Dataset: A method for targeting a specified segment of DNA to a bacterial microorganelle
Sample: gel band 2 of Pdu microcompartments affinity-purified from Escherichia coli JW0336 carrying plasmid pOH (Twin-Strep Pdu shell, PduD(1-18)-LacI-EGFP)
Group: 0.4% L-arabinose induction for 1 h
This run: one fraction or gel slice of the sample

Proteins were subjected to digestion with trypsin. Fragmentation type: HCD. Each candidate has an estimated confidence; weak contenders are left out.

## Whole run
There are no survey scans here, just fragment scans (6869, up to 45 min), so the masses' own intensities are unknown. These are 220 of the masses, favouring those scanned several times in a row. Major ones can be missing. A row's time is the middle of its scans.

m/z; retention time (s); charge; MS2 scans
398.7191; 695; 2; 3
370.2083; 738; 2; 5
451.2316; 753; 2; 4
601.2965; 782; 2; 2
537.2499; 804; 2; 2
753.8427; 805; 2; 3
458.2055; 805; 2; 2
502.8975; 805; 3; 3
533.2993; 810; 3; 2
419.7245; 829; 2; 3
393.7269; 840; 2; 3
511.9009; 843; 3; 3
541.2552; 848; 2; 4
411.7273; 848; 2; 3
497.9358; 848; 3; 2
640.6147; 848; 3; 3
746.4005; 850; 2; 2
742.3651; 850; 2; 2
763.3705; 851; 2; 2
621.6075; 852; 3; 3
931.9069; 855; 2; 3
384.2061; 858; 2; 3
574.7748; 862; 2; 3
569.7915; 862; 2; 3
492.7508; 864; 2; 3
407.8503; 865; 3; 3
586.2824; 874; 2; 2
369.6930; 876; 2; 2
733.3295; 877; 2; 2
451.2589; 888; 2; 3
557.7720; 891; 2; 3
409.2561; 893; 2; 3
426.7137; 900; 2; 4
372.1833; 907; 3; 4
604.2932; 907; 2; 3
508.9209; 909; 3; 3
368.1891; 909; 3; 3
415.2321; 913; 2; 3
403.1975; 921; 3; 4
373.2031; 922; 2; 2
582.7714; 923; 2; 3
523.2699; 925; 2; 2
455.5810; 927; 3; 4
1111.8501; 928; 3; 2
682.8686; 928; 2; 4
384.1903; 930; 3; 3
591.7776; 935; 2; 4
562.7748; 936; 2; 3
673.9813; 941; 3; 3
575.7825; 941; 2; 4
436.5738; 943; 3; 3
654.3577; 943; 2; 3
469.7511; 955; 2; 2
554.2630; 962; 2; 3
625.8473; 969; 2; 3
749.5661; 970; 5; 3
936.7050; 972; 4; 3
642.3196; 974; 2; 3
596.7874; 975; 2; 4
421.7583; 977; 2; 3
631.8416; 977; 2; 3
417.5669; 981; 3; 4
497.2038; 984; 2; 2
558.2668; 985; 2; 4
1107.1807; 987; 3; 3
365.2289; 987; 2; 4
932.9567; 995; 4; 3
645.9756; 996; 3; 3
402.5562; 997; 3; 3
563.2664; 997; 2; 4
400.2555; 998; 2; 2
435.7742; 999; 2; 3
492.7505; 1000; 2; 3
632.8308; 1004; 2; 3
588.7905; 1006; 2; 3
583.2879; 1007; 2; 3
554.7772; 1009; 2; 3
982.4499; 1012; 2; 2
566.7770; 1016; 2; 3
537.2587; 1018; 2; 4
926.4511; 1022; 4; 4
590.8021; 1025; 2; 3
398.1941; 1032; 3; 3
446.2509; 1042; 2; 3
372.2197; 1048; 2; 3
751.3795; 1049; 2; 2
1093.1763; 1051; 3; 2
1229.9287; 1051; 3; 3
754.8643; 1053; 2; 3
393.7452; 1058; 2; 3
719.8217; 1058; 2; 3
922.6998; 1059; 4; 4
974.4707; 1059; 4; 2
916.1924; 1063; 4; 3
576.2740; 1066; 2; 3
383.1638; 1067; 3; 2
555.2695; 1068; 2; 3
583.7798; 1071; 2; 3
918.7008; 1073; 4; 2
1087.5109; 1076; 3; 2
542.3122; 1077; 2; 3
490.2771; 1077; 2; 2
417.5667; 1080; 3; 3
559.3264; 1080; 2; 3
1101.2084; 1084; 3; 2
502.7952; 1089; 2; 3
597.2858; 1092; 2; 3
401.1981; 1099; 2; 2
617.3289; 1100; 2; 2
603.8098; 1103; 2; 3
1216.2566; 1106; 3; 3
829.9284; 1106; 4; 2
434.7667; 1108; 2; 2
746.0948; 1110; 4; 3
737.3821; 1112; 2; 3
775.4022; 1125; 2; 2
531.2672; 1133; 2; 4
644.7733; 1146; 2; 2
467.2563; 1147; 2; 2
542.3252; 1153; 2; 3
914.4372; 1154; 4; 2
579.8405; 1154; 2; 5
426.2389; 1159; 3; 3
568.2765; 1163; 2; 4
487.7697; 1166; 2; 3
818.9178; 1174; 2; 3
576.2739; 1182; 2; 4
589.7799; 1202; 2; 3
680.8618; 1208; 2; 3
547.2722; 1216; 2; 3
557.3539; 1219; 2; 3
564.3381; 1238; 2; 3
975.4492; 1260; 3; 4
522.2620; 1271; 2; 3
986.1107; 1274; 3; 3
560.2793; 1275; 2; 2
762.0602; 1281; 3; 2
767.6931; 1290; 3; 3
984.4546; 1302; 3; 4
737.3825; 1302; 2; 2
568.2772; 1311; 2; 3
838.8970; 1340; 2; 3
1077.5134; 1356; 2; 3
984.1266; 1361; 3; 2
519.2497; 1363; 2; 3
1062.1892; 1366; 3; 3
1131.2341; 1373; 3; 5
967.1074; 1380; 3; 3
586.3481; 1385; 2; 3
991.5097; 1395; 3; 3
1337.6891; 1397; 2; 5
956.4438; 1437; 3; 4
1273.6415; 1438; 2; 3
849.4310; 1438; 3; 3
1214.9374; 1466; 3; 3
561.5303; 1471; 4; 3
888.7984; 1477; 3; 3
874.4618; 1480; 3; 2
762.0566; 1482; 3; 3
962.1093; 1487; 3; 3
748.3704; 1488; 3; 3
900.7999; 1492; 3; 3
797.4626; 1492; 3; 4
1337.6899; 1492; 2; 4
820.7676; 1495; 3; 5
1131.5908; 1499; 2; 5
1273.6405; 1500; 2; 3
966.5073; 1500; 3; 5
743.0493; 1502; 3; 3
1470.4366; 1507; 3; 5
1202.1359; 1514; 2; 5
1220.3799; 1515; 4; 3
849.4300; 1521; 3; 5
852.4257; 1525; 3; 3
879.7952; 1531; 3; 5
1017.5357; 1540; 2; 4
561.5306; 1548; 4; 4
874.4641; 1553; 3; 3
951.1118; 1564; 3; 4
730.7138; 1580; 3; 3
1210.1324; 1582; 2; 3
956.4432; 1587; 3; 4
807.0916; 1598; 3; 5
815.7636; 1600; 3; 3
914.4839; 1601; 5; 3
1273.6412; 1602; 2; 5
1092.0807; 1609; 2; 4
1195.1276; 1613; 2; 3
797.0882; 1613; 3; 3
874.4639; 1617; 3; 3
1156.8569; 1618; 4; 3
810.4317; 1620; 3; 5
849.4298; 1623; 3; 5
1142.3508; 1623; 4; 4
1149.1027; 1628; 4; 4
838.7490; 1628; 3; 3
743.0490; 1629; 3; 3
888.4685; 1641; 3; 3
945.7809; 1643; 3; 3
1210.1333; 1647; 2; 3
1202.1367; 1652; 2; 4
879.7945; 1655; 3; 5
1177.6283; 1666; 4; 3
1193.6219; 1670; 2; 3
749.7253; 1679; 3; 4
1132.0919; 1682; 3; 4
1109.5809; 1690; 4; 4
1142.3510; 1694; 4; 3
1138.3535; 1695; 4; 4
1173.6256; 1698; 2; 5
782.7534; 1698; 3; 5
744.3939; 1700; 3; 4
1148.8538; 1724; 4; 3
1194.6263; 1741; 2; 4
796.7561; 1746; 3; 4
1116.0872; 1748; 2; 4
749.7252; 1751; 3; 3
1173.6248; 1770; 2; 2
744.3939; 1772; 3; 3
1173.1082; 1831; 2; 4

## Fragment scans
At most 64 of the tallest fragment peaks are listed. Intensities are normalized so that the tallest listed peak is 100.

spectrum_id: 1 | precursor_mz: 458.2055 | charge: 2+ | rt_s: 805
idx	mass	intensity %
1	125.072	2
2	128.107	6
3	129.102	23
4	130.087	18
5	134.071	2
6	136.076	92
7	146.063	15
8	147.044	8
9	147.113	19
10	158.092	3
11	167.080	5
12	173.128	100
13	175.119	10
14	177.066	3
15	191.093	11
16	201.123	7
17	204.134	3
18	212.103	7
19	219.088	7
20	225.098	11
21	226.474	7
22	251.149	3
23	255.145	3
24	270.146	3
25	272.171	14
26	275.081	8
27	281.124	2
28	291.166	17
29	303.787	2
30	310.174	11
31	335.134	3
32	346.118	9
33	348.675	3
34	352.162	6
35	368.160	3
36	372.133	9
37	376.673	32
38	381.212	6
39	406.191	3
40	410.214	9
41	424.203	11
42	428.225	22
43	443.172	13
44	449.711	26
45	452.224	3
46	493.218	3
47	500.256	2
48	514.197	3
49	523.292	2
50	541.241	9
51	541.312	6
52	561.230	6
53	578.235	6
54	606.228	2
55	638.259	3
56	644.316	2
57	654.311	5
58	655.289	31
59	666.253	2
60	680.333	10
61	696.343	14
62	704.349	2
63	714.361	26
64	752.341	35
First choice: YPNC(+57.02)AYK - 99%
From: Ribonuclease pancreatic (RNASE1, P61823, Bos taurus), a common contaminant
Fragment ions: {"147.113": "y1 +K", "310.174": "y2 +Y", "381.212": "y3 +A", "541.241": "y4 +C(+57.02)", "655.289": "y5 +N", "752.341": "y6 +P", "376.673": "y6²⁺", "606.228": "b5", "129.102": "y1-H2O", "130.087": "y1-NH3", "638.259": "y5-NH3", "368.160": "y6-NH3²⁺", "578.235": "a5", "346.118": "NC(+57.02)A internal", "372.133": "PNC(+57.02) internal", "443.172": "PNC(+57.02)A internal", "136.076": "immonium Y"}

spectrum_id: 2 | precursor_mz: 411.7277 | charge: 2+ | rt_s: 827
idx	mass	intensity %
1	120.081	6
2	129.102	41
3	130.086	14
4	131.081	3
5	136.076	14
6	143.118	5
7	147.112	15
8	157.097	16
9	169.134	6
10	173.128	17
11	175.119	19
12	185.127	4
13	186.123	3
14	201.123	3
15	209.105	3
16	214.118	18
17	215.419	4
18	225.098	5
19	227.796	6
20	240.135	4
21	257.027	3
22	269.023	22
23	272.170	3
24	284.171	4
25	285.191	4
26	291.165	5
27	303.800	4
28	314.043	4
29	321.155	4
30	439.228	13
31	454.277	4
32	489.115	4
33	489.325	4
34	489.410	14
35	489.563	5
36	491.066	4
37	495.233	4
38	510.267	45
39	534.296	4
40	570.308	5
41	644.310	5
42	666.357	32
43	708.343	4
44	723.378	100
First choice: VGGVATYR - 99%
From: Outer membrane porin F (ompF, P02931)
Fragment ions: {"175.119": "y1 +R", "439.228": "y3 +TY", "510.267": "y4 +A", "666.357": "y6 +GV", "723.378": "y7 +G", "157.097": "b2 +VG", "214.118": "b3 +G", "321.155": "y2-NH3", "129.102": "a2", "186.123": "a3", "136.076": "immonium Y"}

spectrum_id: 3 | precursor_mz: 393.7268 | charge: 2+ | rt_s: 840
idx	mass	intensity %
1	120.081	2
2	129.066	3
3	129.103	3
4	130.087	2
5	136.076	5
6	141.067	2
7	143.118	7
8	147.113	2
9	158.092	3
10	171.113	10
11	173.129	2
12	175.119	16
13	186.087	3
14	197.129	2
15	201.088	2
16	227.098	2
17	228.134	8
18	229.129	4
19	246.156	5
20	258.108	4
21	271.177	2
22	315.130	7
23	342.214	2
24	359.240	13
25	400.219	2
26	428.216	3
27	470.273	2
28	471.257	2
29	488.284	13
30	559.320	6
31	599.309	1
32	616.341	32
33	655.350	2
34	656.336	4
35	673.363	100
First choice: LGGAEIAR - 99%
From: Small ribosomal subunit protein uS3 (rpsC, P0A7V5)
Fragment ions: {"175.119": "y1 +R", "246.156": "y2 +A", "359.240": "y3 +I", "488.284": "y4 +E", "559.320": "y5 +A", "616.341": "y6 +G", "673.363": "y7 +G", "171.113": "b2 +LG", "228.134": "b3 +G", "428.216": "b5 +AE", "158.092": "y1-NH3", "229.129": "y2-NH3", "342.214": "y3-NH3", "470.273": "y4-H2O", "471.257": "y4-NH3", "599.309": "y6-NH3", "655.350": "y7-H2O", "656.336": "y7-NH3", "143.118": "a2", "400.219": "a5", "129.066": "GA internal", "186.087": "GGA internal", "201.088": "AE internal", "258.108": "GAE internal", "315.130": "GGAE internal"}

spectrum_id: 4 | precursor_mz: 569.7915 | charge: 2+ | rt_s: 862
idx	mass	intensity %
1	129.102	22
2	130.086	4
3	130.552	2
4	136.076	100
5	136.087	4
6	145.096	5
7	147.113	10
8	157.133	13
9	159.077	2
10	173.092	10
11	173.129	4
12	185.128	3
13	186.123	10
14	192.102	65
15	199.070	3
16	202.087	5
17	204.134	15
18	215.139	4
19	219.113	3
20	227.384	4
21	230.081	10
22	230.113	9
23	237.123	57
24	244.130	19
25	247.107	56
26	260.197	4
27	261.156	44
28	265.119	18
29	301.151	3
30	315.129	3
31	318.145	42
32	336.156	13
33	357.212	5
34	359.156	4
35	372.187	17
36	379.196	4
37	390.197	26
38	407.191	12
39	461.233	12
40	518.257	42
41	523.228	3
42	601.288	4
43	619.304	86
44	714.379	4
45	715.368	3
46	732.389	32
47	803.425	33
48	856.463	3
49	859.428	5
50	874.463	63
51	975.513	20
First choice: YTAAITGAE(+57.02)GK - 75%
From: Small ribosomal subunit protein bS6 (rpsF, P0A4D1), if the peptide is right
Fragment ions: {"147.113": "y1 +K", "204.134": "y2 +G", "390.197": "y3 +E(+57.02)", "461.233": "y4 +A", "518.257": "y5 +G", "619.304": "y6 +T", "732.389": "y7 +I", "803.425": "y8 +A", "874.463": "y9 +A", "975.513": "y10 +T", "265.119": "b2 +YT", "336.156": "b3 +A", "407.191": "b4 +A", "129.102": "y1-H2O", "130.086": "y1-NH3", "186.123": "y2-H2O", "372.187": "y3-H2O", "601.288": "y6-H2O", "301.151": "y6-H2O²⁺", "714.379": "y7-H2O", "715.368": "y7-NH3", "247.107": "b2-H2O", "318.145": "b3-H2O", "237.123": "a2", "379.196": "a4", "145.096": "TA-CO internal", "157.133": "AI-CO internal", "159.077": "TG internal", "173.092": "TA internal", "185.128": "AI internal", "215.139": "IT internal", "230.113": "TGA internal", "244.130": "TAA internal", "315.129": "GAE(+57.02) internal", "357.212": "TAAI internal", "136.076": "immonium Y"}

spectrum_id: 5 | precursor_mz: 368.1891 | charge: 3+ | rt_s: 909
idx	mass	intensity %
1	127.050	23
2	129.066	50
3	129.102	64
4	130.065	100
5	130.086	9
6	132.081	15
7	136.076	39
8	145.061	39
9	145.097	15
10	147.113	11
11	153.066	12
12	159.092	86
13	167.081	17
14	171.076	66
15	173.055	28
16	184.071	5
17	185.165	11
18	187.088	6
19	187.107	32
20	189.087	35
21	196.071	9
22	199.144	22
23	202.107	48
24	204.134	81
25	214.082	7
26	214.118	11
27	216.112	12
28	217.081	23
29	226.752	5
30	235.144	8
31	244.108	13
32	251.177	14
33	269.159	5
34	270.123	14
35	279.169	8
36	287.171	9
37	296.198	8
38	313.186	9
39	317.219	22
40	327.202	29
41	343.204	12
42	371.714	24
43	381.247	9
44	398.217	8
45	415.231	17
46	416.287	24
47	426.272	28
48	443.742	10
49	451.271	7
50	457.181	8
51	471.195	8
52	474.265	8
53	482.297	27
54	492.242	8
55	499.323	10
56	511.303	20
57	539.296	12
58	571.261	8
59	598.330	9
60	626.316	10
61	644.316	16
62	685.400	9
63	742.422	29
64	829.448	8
First choice: KDENGNQIGK - 90%
From: Uncharacterized protein YffS (yffS, P76550)
Fragment ions: {"147.113": "y1 +K", "204.134": "y2 +G", "317.219": "y3 +I", "187.088": "b3²⁺ +KDE", "244.108": "b4²⁺ +N", "129.102": "y1-H2O", "130.086": "y1-NH3", "187.107": "y2-NH3"}

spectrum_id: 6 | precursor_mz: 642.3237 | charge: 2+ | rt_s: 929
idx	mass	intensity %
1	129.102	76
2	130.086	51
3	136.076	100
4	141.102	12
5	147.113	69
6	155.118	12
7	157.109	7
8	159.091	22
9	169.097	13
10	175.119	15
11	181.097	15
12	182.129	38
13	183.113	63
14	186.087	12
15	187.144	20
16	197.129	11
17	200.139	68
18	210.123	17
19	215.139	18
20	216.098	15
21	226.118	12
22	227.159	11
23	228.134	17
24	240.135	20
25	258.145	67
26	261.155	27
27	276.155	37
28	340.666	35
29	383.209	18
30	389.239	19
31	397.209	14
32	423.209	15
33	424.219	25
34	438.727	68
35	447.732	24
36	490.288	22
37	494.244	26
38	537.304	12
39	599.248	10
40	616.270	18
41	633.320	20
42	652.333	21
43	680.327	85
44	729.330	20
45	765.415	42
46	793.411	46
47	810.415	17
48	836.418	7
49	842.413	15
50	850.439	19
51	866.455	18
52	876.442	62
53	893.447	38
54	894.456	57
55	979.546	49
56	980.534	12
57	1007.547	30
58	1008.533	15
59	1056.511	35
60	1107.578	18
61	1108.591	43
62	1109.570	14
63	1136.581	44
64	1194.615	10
First choice: QVYGNANLYNK - 99%
From: Potassium binding protein Kbp (kbp, P0ADE6)
Fragment ions: {"147.113": "y1 +K", "261.155": "y2 +N", "424.219": "y3 +Y", "537.304": "y4 +L", "836.418": "y7 +NAN", "893.447": "y8 +G", "1056.511": "y9 +Y", "228.134": "b2 +QV", "129.102": "y1-H2O", "130.086": "y1-NH3", "210.123": "b2-H2O", "616.270": "b6-NH3", "729.330": "b7-H2O", "842.413": "b8-H2O", "200.139": "a2", "633.320": "precursor-H2O²⁺", "136.076": "immonium Y"}
Another precursor seems to contribute: RHEAWITLEK, 2+, precursor 641.85. Ions: y2 276.155, y3 389.239, b3 423.209, y4 490.288, b4 494.244, b5 680.327, b6 793.411, b7 894.456, b8 1007.547, b9 1136.581

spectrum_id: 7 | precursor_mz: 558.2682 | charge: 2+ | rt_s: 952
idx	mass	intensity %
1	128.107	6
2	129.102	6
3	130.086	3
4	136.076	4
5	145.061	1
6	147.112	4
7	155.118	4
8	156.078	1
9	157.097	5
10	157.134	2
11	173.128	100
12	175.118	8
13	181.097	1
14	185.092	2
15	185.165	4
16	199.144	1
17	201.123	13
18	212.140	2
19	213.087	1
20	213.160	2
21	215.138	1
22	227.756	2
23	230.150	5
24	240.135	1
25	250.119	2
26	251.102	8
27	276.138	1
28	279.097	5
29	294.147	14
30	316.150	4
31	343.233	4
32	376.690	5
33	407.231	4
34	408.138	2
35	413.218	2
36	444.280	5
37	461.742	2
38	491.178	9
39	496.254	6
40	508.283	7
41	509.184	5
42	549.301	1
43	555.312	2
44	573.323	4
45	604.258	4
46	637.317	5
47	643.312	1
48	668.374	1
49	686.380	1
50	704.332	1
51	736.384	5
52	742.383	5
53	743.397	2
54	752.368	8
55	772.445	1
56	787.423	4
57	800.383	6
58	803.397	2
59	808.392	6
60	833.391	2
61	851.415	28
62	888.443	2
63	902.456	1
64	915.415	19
First choice: TVDYETLM(+15.99)K - 99%
From: Biopolymer transport protein ExbD (exbD, P0ABV4)
Fragment ions: {"147.112": "y1 +K", "294.147": "y2 +M(+15.99)", "407.231": "y3 +L", "508.283": "y4 +T", "637.317": "y5 +E", "800.383": "y6 +Y", "915.415": "y7 +D", "201.123": "b2 +TV", "316.150": "b3 +D", "129.102": "y1-H2O", "130.086": "y1-NH3", "230.150": "y2-CH4SO", "276.138": "y2-H2O", "343.233": "y3-CH4SO", "444.280": "y4-CH4SO", "573.323": "y5-CH4SO", "736.384": "y6-CH4SO", "851.415": "y7-CH4SO", "173.128": "a2", "215.138": "TL internal", "251.102": "DY-CO internal", "279.097": "DY internal", "408.138": "DYE internal", "509.184": "DYET internal", "136.076": "immonium Y"}

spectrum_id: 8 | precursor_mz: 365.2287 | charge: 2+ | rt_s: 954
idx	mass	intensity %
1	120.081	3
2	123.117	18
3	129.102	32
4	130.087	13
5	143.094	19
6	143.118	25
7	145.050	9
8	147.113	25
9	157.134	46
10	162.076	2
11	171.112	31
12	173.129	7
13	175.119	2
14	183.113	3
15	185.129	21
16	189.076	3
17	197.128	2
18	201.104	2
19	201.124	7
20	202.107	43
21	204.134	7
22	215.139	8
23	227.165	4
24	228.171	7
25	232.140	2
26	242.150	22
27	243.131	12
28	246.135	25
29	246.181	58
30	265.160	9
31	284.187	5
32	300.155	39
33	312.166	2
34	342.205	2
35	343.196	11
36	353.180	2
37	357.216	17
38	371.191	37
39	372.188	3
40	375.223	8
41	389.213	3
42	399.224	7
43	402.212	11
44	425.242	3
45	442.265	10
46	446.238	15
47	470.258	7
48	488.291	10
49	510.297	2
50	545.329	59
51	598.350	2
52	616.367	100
First choice: IAGLEVK - 99%
From: Chaperone protein DnaK (dnaK, P0A6Z0)
Fragment ions: {"147.113": "y1 +K", "246.181": "y2 +V", "375.223": "y3 +E", "545.329": "y5 +GL", "616.367": "y6 +A", "185.129": "b2 +IA", "242.150": "b3 +G", "129.102": "y1-H2O", "130.087": "y1-NH3", "228.171": "y2-H2O", "357.216": "y3-H2O", "598.350": "y6-H2O", "157.134": "a2", "143.118": "GL-CO internal", "171.112": "GL internal", "300.155": "GLE internal", "342.205": "LEV internal", "371.191": "AGLE internal", "399.224": "GLEV internal"}

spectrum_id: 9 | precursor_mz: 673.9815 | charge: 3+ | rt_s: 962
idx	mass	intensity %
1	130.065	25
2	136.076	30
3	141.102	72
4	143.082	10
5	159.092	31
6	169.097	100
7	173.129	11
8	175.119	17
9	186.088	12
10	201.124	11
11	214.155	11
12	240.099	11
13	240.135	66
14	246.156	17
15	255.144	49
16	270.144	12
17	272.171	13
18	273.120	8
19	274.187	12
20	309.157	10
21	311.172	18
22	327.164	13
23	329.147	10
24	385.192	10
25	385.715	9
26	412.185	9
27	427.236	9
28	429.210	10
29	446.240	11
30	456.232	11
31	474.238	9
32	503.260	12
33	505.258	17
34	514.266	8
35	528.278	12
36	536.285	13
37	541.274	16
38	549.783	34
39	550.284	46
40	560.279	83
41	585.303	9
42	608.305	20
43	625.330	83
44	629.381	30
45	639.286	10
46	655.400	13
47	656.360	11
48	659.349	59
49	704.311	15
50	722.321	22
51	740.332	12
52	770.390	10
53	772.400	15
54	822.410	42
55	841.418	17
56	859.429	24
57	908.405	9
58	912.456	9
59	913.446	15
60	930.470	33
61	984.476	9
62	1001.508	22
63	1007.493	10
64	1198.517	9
First choice: NAH(+57.02)SATTWSGQYVGGAEAR - 70%
From: Streptavidin (P22629, Streptomyces avidinii), a common contaminant, if the peptide is right
Fragment ions: {"175.119": "y1 +R", "246.156": "y2 +A", "446.240": "y4 +AE", "503.260": "y5 +G", "560.279": "y6 +G", "659.349": "y7 +V", "822.410": "y8 +Y", "1007.493": "y10 +GQ", "186.088": "b2 +NA", "639.286": "b6", "740.332": "b7 +T", "1198.517": "b11", "429.210": "y4-NH3", "722.321": "b7-H2O", "908.405": "b8-H2O", "273.120": "SGQ internal", "329.147": "GAEA internal", "136.076": "immonium Y", "159.092": "immonium W"}

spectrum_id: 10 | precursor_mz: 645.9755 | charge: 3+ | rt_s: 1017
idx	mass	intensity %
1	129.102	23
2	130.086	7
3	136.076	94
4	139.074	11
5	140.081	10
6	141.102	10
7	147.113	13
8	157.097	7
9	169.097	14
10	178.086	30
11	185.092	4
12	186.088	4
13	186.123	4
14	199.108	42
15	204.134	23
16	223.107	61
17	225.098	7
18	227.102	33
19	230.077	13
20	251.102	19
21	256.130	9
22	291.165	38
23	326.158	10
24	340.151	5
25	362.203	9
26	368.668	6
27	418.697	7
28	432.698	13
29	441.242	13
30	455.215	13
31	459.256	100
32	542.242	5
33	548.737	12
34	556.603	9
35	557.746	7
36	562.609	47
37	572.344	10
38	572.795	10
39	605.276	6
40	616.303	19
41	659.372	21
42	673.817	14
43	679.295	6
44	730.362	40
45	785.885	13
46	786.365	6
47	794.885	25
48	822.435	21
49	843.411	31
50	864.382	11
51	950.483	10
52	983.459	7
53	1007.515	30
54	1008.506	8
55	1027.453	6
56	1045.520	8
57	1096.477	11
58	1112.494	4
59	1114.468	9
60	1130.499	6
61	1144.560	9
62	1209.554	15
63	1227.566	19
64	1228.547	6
First choice: YSPELDSHGQYSLPASGK - 99%
From: Inhibitor of g-type lysozyme (pliG, P76002)
Fragment ions: {"147.113": "y1 +K", "204.134": "y2 +G", "291.165": "y3 +S", "362.203": "y4 +A", "459.256": "y5 +P", "572.344": "y6 +L", "659.372": "y7 +S", "822.435": "y8 +Y", "950.483": "y9 +Q", "1007.515": "y10 +G", "1144.560": "y11 +H", "572.795": "y11²⁺", "616.303": "y12²⁺ +S", "673.817": "y13²⁺ +D", "730.362": "y14²⁺ +L", "794.885": "y15²⁺ +E", "843.411": "y16²⁺ +P", "562.609": "y16³⁺", "251.102": "b2 +YS", "1114.468": "b10", "557.746": "b10²⁺", "129.102": "y1-H2O", "130.086": "y1-NH3", "186.123": "y2-H2O", "441.242": "y5-H2O", "785.885": "y15-H2O²⁺", "786.365": "y15-NH3²⁺", "1096.477": "b10-H2O", "548.737": "b10-H2O²⁺", "223.107": "a2", "141.102": "PA-CO internal", "157.097": "SP-CO internal", "169.097": "PA internal", "185.092": "SP internal", "186.088": "GQ internal", "199.108": "PE-CO internal", "225.098": "SH internal", "227.102": "PE internal", "256.130": "PAS internal", "455.215": "PELD internal", "542.242": "PELDS internal", "136.076": "immonium Y"}

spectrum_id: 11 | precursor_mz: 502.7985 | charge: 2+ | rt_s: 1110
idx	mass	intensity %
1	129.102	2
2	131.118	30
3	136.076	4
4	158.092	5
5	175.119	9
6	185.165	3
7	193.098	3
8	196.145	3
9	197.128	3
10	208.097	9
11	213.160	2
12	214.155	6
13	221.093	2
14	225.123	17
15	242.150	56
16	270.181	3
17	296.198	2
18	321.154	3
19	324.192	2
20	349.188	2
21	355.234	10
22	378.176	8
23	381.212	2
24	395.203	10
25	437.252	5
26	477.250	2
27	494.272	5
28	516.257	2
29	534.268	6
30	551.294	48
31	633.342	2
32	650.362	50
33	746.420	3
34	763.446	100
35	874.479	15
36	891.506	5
First choice: LQLVGVGYR - 99%
From: Large ribosomal subunit protein uL6 (rplF, P0AG57)
Fragment ions: {"175.119": "y1 +R", "395.203": "y3 +GY", "494.272": "y4 +V", "551.294": "y5 +G", "650.362": "y6 +V", "763.446": "y7 +L", "891.506": "y8 +Q", "242.150": "b2 +LQ", "355.234": "b3 +L", "158.092": "y1-NH3", "321.154": "y2-NH3", "378.176": "y3-NH3", "477.250": "y4-NH3", "534.268": "y5-NH3", "633.342": "y6-NH3", "746.420": "y7-NH3", "874.479": "y8-NH3", "225.123": "b2-NH3", "214.155": "a2", "185.165": "LV-CO internal", "193.098": "GY-CO internal", "213.160": "LV internal", "221.093": "GY internal", "270.181": "LVG internal", "136.076": "immonium Y"}

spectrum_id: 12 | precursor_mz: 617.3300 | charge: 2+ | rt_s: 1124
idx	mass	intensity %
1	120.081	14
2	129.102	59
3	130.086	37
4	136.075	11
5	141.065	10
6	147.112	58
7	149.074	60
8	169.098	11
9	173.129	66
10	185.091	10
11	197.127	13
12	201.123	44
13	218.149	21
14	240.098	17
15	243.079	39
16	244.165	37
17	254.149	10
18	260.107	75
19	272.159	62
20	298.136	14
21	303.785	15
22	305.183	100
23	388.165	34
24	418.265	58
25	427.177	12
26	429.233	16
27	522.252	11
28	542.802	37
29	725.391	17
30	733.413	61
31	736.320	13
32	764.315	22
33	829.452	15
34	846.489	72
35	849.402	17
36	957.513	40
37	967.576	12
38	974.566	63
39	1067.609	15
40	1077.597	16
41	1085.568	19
First choice: MQQLDSIISAK - 99%
From: Inner membrane lipoprotein DcrB (dcrB, P0AEE1)
Fragment ions: {"147.112": "y1 +K", "218.149": "y2 +A", "305.183": "y3 +S", "418.265": "y4 +I", "733.413": "y7 +DSI", "846.489": "y8 +L", "974.566": "y9 +Q", "260.107": "b2 +MQ", "388.165": "b3 +Q", "129.102": "y1-H2O", "130.086": "y1-NH3", "201.123": "y2-NH3", "829.452": "y8-NH3", "957.513": "y9-NH3", "1085.568": "y10-NH3", "542.802": "y10-H2O²⁺", "243.079": "b2-NH3", "254.149": "ISA-H2O internal", "272.159": "ISA internal", "429.233": "LDSI internal"}

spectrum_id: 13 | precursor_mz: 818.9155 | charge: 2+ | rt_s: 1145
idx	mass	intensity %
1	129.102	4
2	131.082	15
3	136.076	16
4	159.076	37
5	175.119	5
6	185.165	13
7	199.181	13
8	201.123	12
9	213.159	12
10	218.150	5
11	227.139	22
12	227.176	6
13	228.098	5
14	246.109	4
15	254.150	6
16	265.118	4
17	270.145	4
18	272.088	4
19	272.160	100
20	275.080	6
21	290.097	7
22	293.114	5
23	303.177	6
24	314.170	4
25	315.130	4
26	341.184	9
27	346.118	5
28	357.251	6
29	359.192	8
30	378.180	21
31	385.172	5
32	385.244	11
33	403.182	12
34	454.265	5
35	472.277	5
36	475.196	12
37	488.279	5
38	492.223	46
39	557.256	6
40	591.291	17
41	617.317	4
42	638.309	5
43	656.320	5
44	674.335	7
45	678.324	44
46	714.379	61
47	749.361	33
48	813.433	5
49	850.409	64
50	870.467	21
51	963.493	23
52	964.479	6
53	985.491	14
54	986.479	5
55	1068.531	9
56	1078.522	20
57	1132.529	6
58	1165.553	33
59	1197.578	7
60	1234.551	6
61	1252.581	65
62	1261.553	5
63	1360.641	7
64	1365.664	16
First choice: SALLSSDITASVNC(+57.02)AK - 99%
From: Lysozyme C (LYZ, P00698, Gallus gallus), a common contaminant
Fragment ions: {"218.150": "y2 +AK", "378.180": "y3 +C(+57.02)", "492.223": "y4 +N", "591.291": "y5 +V", "678.324": "y6 +S", "749.361": "y7 +A", "850.409": "y8 +T", "963.493": "y9 +I", "1078.522": "y10 +D", "1165.553": "y11 +S", "1252.581": "y12 +S", "1365.664": "y13 +L", "159.076": "b2 +SA", "272.160": "b3 +L", "385.244": "b4 +L", "472.277": "b5 +S", "674.335": "b7 +SD", "129.102": "y1-H2O", "201.123": "y2-NH3", "475.196": "y4-NH3", "254.150": "b3-H2O", "454.265": "b5-H2O", "656.320": "b7-H2O", "131.082": "a2", "357.251": "a4", "199.181": "LL-CO internal", "227.176": "LL internal", "272.088": "SSD-H2O internal", "275.080": "NC(+57.02) internal", "290.097": "SSD internal", "346.118": "NC(+57.02)A internal", "359.192": "TASV internal", "403.182": "LSSD internal"}

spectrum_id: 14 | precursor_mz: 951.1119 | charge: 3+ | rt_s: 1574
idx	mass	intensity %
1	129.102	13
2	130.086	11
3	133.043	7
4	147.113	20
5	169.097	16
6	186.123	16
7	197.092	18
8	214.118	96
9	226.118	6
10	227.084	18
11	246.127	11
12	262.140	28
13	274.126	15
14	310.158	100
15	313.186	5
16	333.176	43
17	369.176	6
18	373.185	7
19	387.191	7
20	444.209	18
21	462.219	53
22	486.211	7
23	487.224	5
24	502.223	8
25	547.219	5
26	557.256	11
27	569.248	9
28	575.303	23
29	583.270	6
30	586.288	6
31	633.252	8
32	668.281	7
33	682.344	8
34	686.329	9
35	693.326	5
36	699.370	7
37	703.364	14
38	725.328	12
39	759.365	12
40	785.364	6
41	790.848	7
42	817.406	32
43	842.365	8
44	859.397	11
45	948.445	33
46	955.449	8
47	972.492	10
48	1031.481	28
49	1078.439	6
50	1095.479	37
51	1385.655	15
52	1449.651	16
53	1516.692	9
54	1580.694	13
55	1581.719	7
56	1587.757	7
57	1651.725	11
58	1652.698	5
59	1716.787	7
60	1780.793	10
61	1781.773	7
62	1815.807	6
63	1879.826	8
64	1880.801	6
First choice: VNVGDTLC(+57.02)IVEAMK(+226.08)M(+15.99)MNQIEADK - 90%
From: Biotin carboxyl carrier protein of acetyl-CoA carboxylase (accB, P0ABE0)
Fragment ions: {"147.113": "y1 +K", "262.140": "y2 +D", "333.176": "y3 +A", "462.219": "y4 +E", "575.303": "y5 +I", "703.364": "y6 +Q", "817.406": "y7 +N", "948.445": "y8 +M", "1095.479": "y9 +M(+15.99)", "1449.651": "y10 +K(+226.08)", "725.328": "y10²⁺", "1580.694": "y11 +M", "790.848": "y11²⁺", "1651.725": "y12 +A", "1879.826": "y14 +VE", "214.118": "b2 +VN", "313.186": "b3 +V", "586.288": "b6 +GDT", "699.370": "b7 +L", "859.397": "b8 +C(+57.02)", "129.102": "y1-H2O", "130.086": "y1-NH3", "444.209": "y4-H2O", "686.329": "y6-NH3", "1031.481": "y9-CH4SO", "693.326": "y10-CH4SO²⁺", "1516.692": "y11-CH4SO", "197.092": "b2-NH3", "682.344": "b7-NH3", "842.365": "b8-NH3", "955.449": "b9-NH3", "1385.655": "b13-NH3", "186.123": "a2", "557.256": "AMK(+226.08) internal", "633.252": "MK(+226.08)M(+15.99) internal", "133.043": "immonium C(cam)"}

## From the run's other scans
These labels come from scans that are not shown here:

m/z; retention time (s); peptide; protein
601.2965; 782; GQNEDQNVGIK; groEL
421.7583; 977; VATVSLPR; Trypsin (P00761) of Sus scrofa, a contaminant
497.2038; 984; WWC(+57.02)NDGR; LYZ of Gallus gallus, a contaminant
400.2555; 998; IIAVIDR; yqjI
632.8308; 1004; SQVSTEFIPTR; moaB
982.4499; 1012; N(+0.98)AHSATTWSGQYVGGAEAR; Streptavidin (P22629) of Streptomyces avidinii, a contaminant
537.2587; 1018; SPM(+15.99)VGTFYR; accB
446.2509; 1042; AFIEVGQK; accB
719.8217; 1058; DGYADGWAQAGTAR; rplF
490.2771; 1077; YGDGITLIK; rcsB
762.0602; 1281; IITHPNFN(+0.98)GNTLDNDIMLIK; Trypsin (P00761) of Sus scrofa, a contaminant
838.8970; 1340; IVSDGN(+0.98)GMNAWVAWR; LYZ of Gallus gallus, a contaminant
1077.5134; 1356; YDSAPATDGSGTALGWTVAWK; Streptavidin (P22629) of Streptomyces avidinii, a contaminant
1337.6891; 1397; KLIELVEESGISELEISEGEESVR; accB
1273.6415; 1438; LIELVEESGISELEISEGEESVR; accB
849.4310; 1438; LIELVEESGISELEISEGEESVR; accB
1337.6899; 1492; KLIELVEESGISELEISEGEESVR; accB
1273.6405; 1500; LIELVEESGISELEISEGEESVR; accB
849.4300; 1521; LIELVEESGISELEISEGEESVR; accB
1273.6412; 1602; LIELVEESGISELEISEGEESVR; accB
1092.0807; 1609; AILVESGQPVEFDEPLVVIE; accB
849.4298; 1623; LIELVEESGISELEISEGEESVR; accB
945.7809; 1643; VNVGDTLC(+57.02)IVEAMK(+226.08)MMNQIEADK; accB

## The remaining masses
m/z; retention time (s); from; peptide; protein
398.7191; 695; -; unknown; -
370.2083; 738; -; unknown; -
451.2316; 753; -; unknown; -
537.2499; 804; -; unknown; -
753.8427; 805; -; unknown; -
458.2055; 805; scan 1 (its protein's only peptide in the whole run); YPNC(+57.02)AYK; RNASE1 of Bos taurus, a contaminant (rests on one peptide)
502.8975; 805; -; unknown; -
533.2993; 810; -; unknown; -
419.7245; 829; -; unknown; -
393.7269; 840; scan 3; LGGAEIAR; rpsC
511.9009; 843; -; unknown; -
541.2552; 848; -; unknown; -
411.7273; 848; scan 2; VGGVATYR; ompF
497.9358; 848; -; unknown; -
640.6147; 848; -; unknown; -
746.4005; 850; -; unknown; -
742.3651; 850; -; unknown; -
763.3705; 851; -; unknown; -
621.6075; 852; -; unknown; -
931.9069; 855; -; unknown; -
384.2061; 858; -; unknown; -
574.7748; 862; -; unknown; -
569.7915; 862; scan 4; YTAAITGAE(+57.02)GK (uncertain); rpsF, if the peptide is right
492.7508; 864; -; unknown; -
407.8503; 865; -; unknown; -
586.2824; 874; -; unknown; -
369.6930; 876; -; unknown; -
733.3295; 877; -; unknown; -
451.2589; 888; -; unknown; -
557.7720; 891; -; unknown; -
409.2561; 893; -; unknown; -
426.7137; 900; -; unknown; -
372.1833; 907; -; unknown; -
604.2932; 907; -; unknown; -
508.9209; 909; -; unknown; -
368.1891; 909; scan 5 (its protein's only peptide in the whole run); KDENGNQIGK; yffS (rests on one peptide)
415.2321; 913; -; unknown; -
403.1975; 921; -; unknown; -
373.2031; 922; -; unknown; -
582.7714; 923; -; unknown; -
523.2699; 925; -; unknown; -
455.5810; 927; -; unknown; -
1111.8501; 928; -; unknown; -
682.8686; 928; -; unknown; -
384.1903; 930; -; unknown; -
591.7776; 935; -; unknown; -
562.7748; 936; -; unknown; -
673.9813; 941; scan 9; NAH(+57.02)SATTWSGQYVGGAEAR (uncertain); Streptavidin (P22629) of Streptomyces avidinii, a contaminant, if the peptide is right
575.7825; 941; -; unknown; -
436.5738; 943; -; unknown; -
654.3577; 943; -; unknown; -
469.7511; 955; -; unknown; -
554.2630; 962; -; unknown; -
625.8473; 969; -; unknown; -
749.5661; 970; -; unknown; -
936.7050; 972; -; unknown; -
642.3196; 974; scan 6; QVYGNANLYNK; kbp
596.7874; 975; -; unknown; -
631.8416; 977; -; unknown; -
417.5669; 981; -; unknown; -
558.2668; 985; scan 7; TVDYETLM(+15.99)K; exbD
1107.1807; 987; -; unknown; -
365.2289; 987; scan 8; IAGLEVK; dnaK
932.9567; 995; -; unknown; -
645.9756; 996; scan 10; YSPELDSHGQYSLPASGK; pliG
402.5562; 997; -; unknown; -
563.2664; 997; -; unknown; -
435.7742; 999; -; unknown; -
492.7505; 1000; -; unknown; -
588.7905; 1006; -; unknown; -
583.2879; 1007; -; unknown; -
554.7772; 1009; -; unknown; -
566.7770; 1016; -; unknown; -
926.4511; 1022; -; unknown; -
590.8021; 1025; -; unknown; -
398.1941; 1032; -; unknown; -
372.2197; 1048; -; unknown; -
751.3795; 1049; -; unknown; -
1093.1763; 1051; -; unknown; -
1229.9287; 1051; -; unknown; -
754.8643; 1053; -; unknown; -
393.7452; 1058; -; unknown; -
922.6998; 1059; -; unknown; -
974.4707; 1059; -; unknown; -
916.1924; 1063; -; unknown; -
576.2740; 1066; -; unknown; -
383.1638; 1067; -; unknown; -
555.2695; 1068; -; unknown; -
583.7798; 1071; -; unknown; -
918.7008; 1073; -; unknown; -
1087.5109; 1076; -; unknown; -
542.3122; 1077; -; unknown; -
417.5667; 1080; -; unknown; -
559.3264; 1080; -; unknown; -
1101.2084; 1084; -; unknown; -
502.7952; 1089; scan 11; LQLVGVGYR; rplF
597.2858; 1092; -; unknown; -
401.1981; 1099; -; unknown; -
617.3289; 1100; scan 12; MQQLDSIISAK; dcrB
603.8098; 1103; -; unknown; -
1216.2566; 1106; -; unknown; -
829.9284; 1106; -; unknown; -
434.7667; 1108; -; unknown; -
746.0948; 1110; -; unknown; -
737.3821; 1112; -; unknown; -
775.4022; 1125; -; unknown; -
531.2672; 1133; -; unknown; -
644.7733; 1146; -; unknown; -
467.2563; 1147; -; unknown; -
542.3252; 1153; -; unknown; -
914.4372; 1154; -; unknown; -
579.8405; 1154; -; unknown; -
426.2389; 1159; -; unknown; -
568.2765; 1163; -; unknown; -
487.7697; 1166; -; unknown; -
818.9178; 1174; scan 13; SALLSSDITASVNC(+57.02)AK; LYZ of Gallus gallus, a contaminant
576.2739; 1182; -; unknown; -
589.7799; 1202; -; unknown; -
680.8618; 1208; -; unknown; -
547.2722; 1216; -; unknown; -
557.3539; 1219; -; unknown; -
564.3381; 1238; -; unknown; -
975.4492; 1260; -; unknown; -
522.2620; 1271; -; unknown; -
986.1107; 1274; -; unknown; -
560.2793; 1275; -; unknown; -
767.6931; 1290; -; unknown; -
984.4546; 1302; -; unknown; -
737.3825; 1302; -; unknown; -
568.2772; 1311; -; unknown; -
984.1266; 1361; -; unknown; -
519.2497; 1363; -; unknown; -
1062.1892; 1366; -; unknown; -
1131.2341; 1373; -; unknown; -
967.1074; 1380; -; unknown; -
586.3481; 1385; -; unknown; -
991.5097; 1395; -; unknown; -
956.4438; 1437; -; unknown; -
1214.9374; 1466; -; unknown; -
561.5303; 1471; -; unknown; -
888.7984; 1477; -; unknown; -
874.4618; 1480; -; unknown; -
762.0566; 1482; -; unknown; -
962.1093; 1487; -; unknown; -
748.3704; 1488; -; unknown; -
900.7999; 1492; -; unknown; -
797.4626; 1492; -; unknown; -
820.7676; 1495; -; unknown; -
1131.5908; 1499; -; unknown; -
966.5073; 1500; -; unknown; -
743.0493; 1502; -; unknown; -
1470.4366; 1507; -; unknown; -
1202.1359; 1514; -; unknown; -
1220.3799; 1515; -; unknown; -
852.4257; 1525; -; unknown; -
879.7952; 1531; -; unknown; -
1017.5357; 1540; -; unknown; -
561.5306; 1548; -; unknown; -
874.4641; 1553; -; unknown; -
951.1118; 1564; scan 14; VNVGDTLC(+57.02)IVEAMK(+226.08)M(+15.99)MNQIEADK; accB
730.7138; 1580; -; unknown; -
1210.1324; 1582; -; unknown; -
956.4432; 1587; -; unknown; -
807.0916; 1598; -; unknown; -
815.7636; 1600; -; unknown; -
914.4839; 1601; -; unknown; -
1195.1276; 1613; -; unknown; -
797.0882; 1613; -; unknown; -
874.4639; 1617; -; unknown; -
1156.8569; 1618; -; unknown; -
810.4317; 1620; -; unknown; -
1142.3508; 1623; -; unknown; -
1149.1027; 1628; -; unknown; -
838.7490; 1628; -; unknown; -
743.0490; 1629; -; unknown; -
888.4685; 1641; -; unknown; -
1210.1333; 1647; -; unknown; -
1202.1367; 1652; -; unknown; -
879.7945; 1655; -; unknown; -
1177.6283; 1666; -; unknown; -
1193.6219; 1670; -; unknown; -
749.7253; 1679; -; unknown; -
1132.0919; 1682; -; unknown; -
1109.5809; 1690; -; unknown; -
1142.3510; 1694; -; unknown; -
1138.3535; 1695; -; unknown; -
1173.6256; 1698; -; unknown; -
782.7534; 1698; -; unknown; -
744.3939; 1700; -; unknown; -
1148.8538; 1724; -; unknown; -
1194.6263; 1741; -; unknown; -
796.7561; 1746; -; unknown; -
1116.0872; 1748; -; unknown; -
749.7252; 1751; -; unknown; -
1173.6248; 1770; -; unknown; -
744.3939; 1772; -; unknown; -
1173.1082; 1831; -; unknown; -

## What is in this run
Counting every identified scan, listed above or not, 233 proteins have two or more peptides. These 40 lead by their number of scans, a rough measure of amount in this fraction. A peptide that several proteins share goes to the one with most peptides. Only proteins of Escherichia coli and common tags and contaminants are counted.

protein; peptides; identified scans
Biotin carboxyl carrier protein of acetyl-CoA carboxylase (accB, P0ABE0); 13; 99
Lysozyme C (LYZ, P00698, Gallus gallus), a common contaminant; 12; 31
Elongation factor Tu (tufA, P0A6N3); 19; 28
Large ribosomal subunit protein uL5 (rplE, P62401); 15; 23
Small ribosomal subunit protein bS1 (rpsA, P0AG69); 12; 22
Alkyl hydroperoxide reductase C (ahpC, P0AE10); 14; 21
Small ribosomal subunit protein bS6 (rpsF, P0A4D1); 8; 21
Uncharacterized protein YgiM (ygiM, P0ADU0); 14; 20
Keratin, type II cytoskeletal 1 (KRT1, P04264, Homo sapiens), a common contaminant; 18; 19
Streptavidin (P22629, Streptomyces avidinii), a common contaminant; 5; 19
Large ribosomal subunit protein uL6 (rplF, P0AG57); 11; 17
Small ribosomal subunit protein uS5 (rpsE, P0A7W3); 10; 17
Acetate kinase (ackA, P0A6A5); 10; 17
Outer membrane protein X (ompX, P0A919); 8; 16
Trypsin (P00761, Sus scrofa), a common contaminant; 5; 16
Small ribosomal subunit protein uS2 (rpsB, P0A7V2); 11; 14
Small ribosomal subunit protein uS4 (rpsD, P0A7W0); 11; 14
6,7-dimethyl-8-ribityllumazine synthase (ribH, P61717); 8; 14
Thiol peroxidase (tpx, P0A864); 8; 14
Inorganic pyrophosphatase (ppa, P0A7B0); 10; 13
DNA protection during starvation protein (dps, P0ABT3); 10; 13
Toxin-antitoxin biofilm protein TabA (tabA, P0AF96); 9; 13
Aspartate carbamoyltransferase regulatory chain (pyrI, P0A7F5); 9; 12
Large ribosomal subunit protein uL15 (rplO, P02413); 9; 12
Small ribosomal subunit protein uS3 (rpsC, P0A7V5); 8; 12
Small ribosomal subunit protein uS13 (rpsM, P0A7T1); 8; 12
Probable L,D-transpeptidase YbiS (ybiS, P0AAY0); 7; 12
Large ribosomal subunit protein bL9 (rplI, P0A7R3); 7; 12
Uracil phosphoribosyltransferase (upp, P0A8F2); 9; 11
Autonomous glycyl radical cofactor (grcA, P68067); 8; 11
Small ribosomal subunit protein uS7 (rpsG, P66607); 8; 11
Peptidyl-prolyl cis-trans isomerase B (ppiB, P23869); 8; 11
Outer membrane protein W (ompW, P0A915); 6; 11
Outer membrane lipoprotein SlyB (slyB, P0A906); 4; 11
Oligopeptide transport ATP-binding protein OppD (oppD, P76027); 7; 10
Co-chaperonin GroES (groES, P0A6G1); 5; 10
3-hydroxydecanoyl-[acyl-carrier-protein] dehydratase (fabA, P0A6Q4); 8; 9
Superoxide dismutase [Fe] (sodB, P0AGD5); 8; 9
Large ribosomal subunit protein uL10 (rplJ, P0A7J5); 8; 9
Translation initiation factor IF-3 (infC, P0A709); 7; 9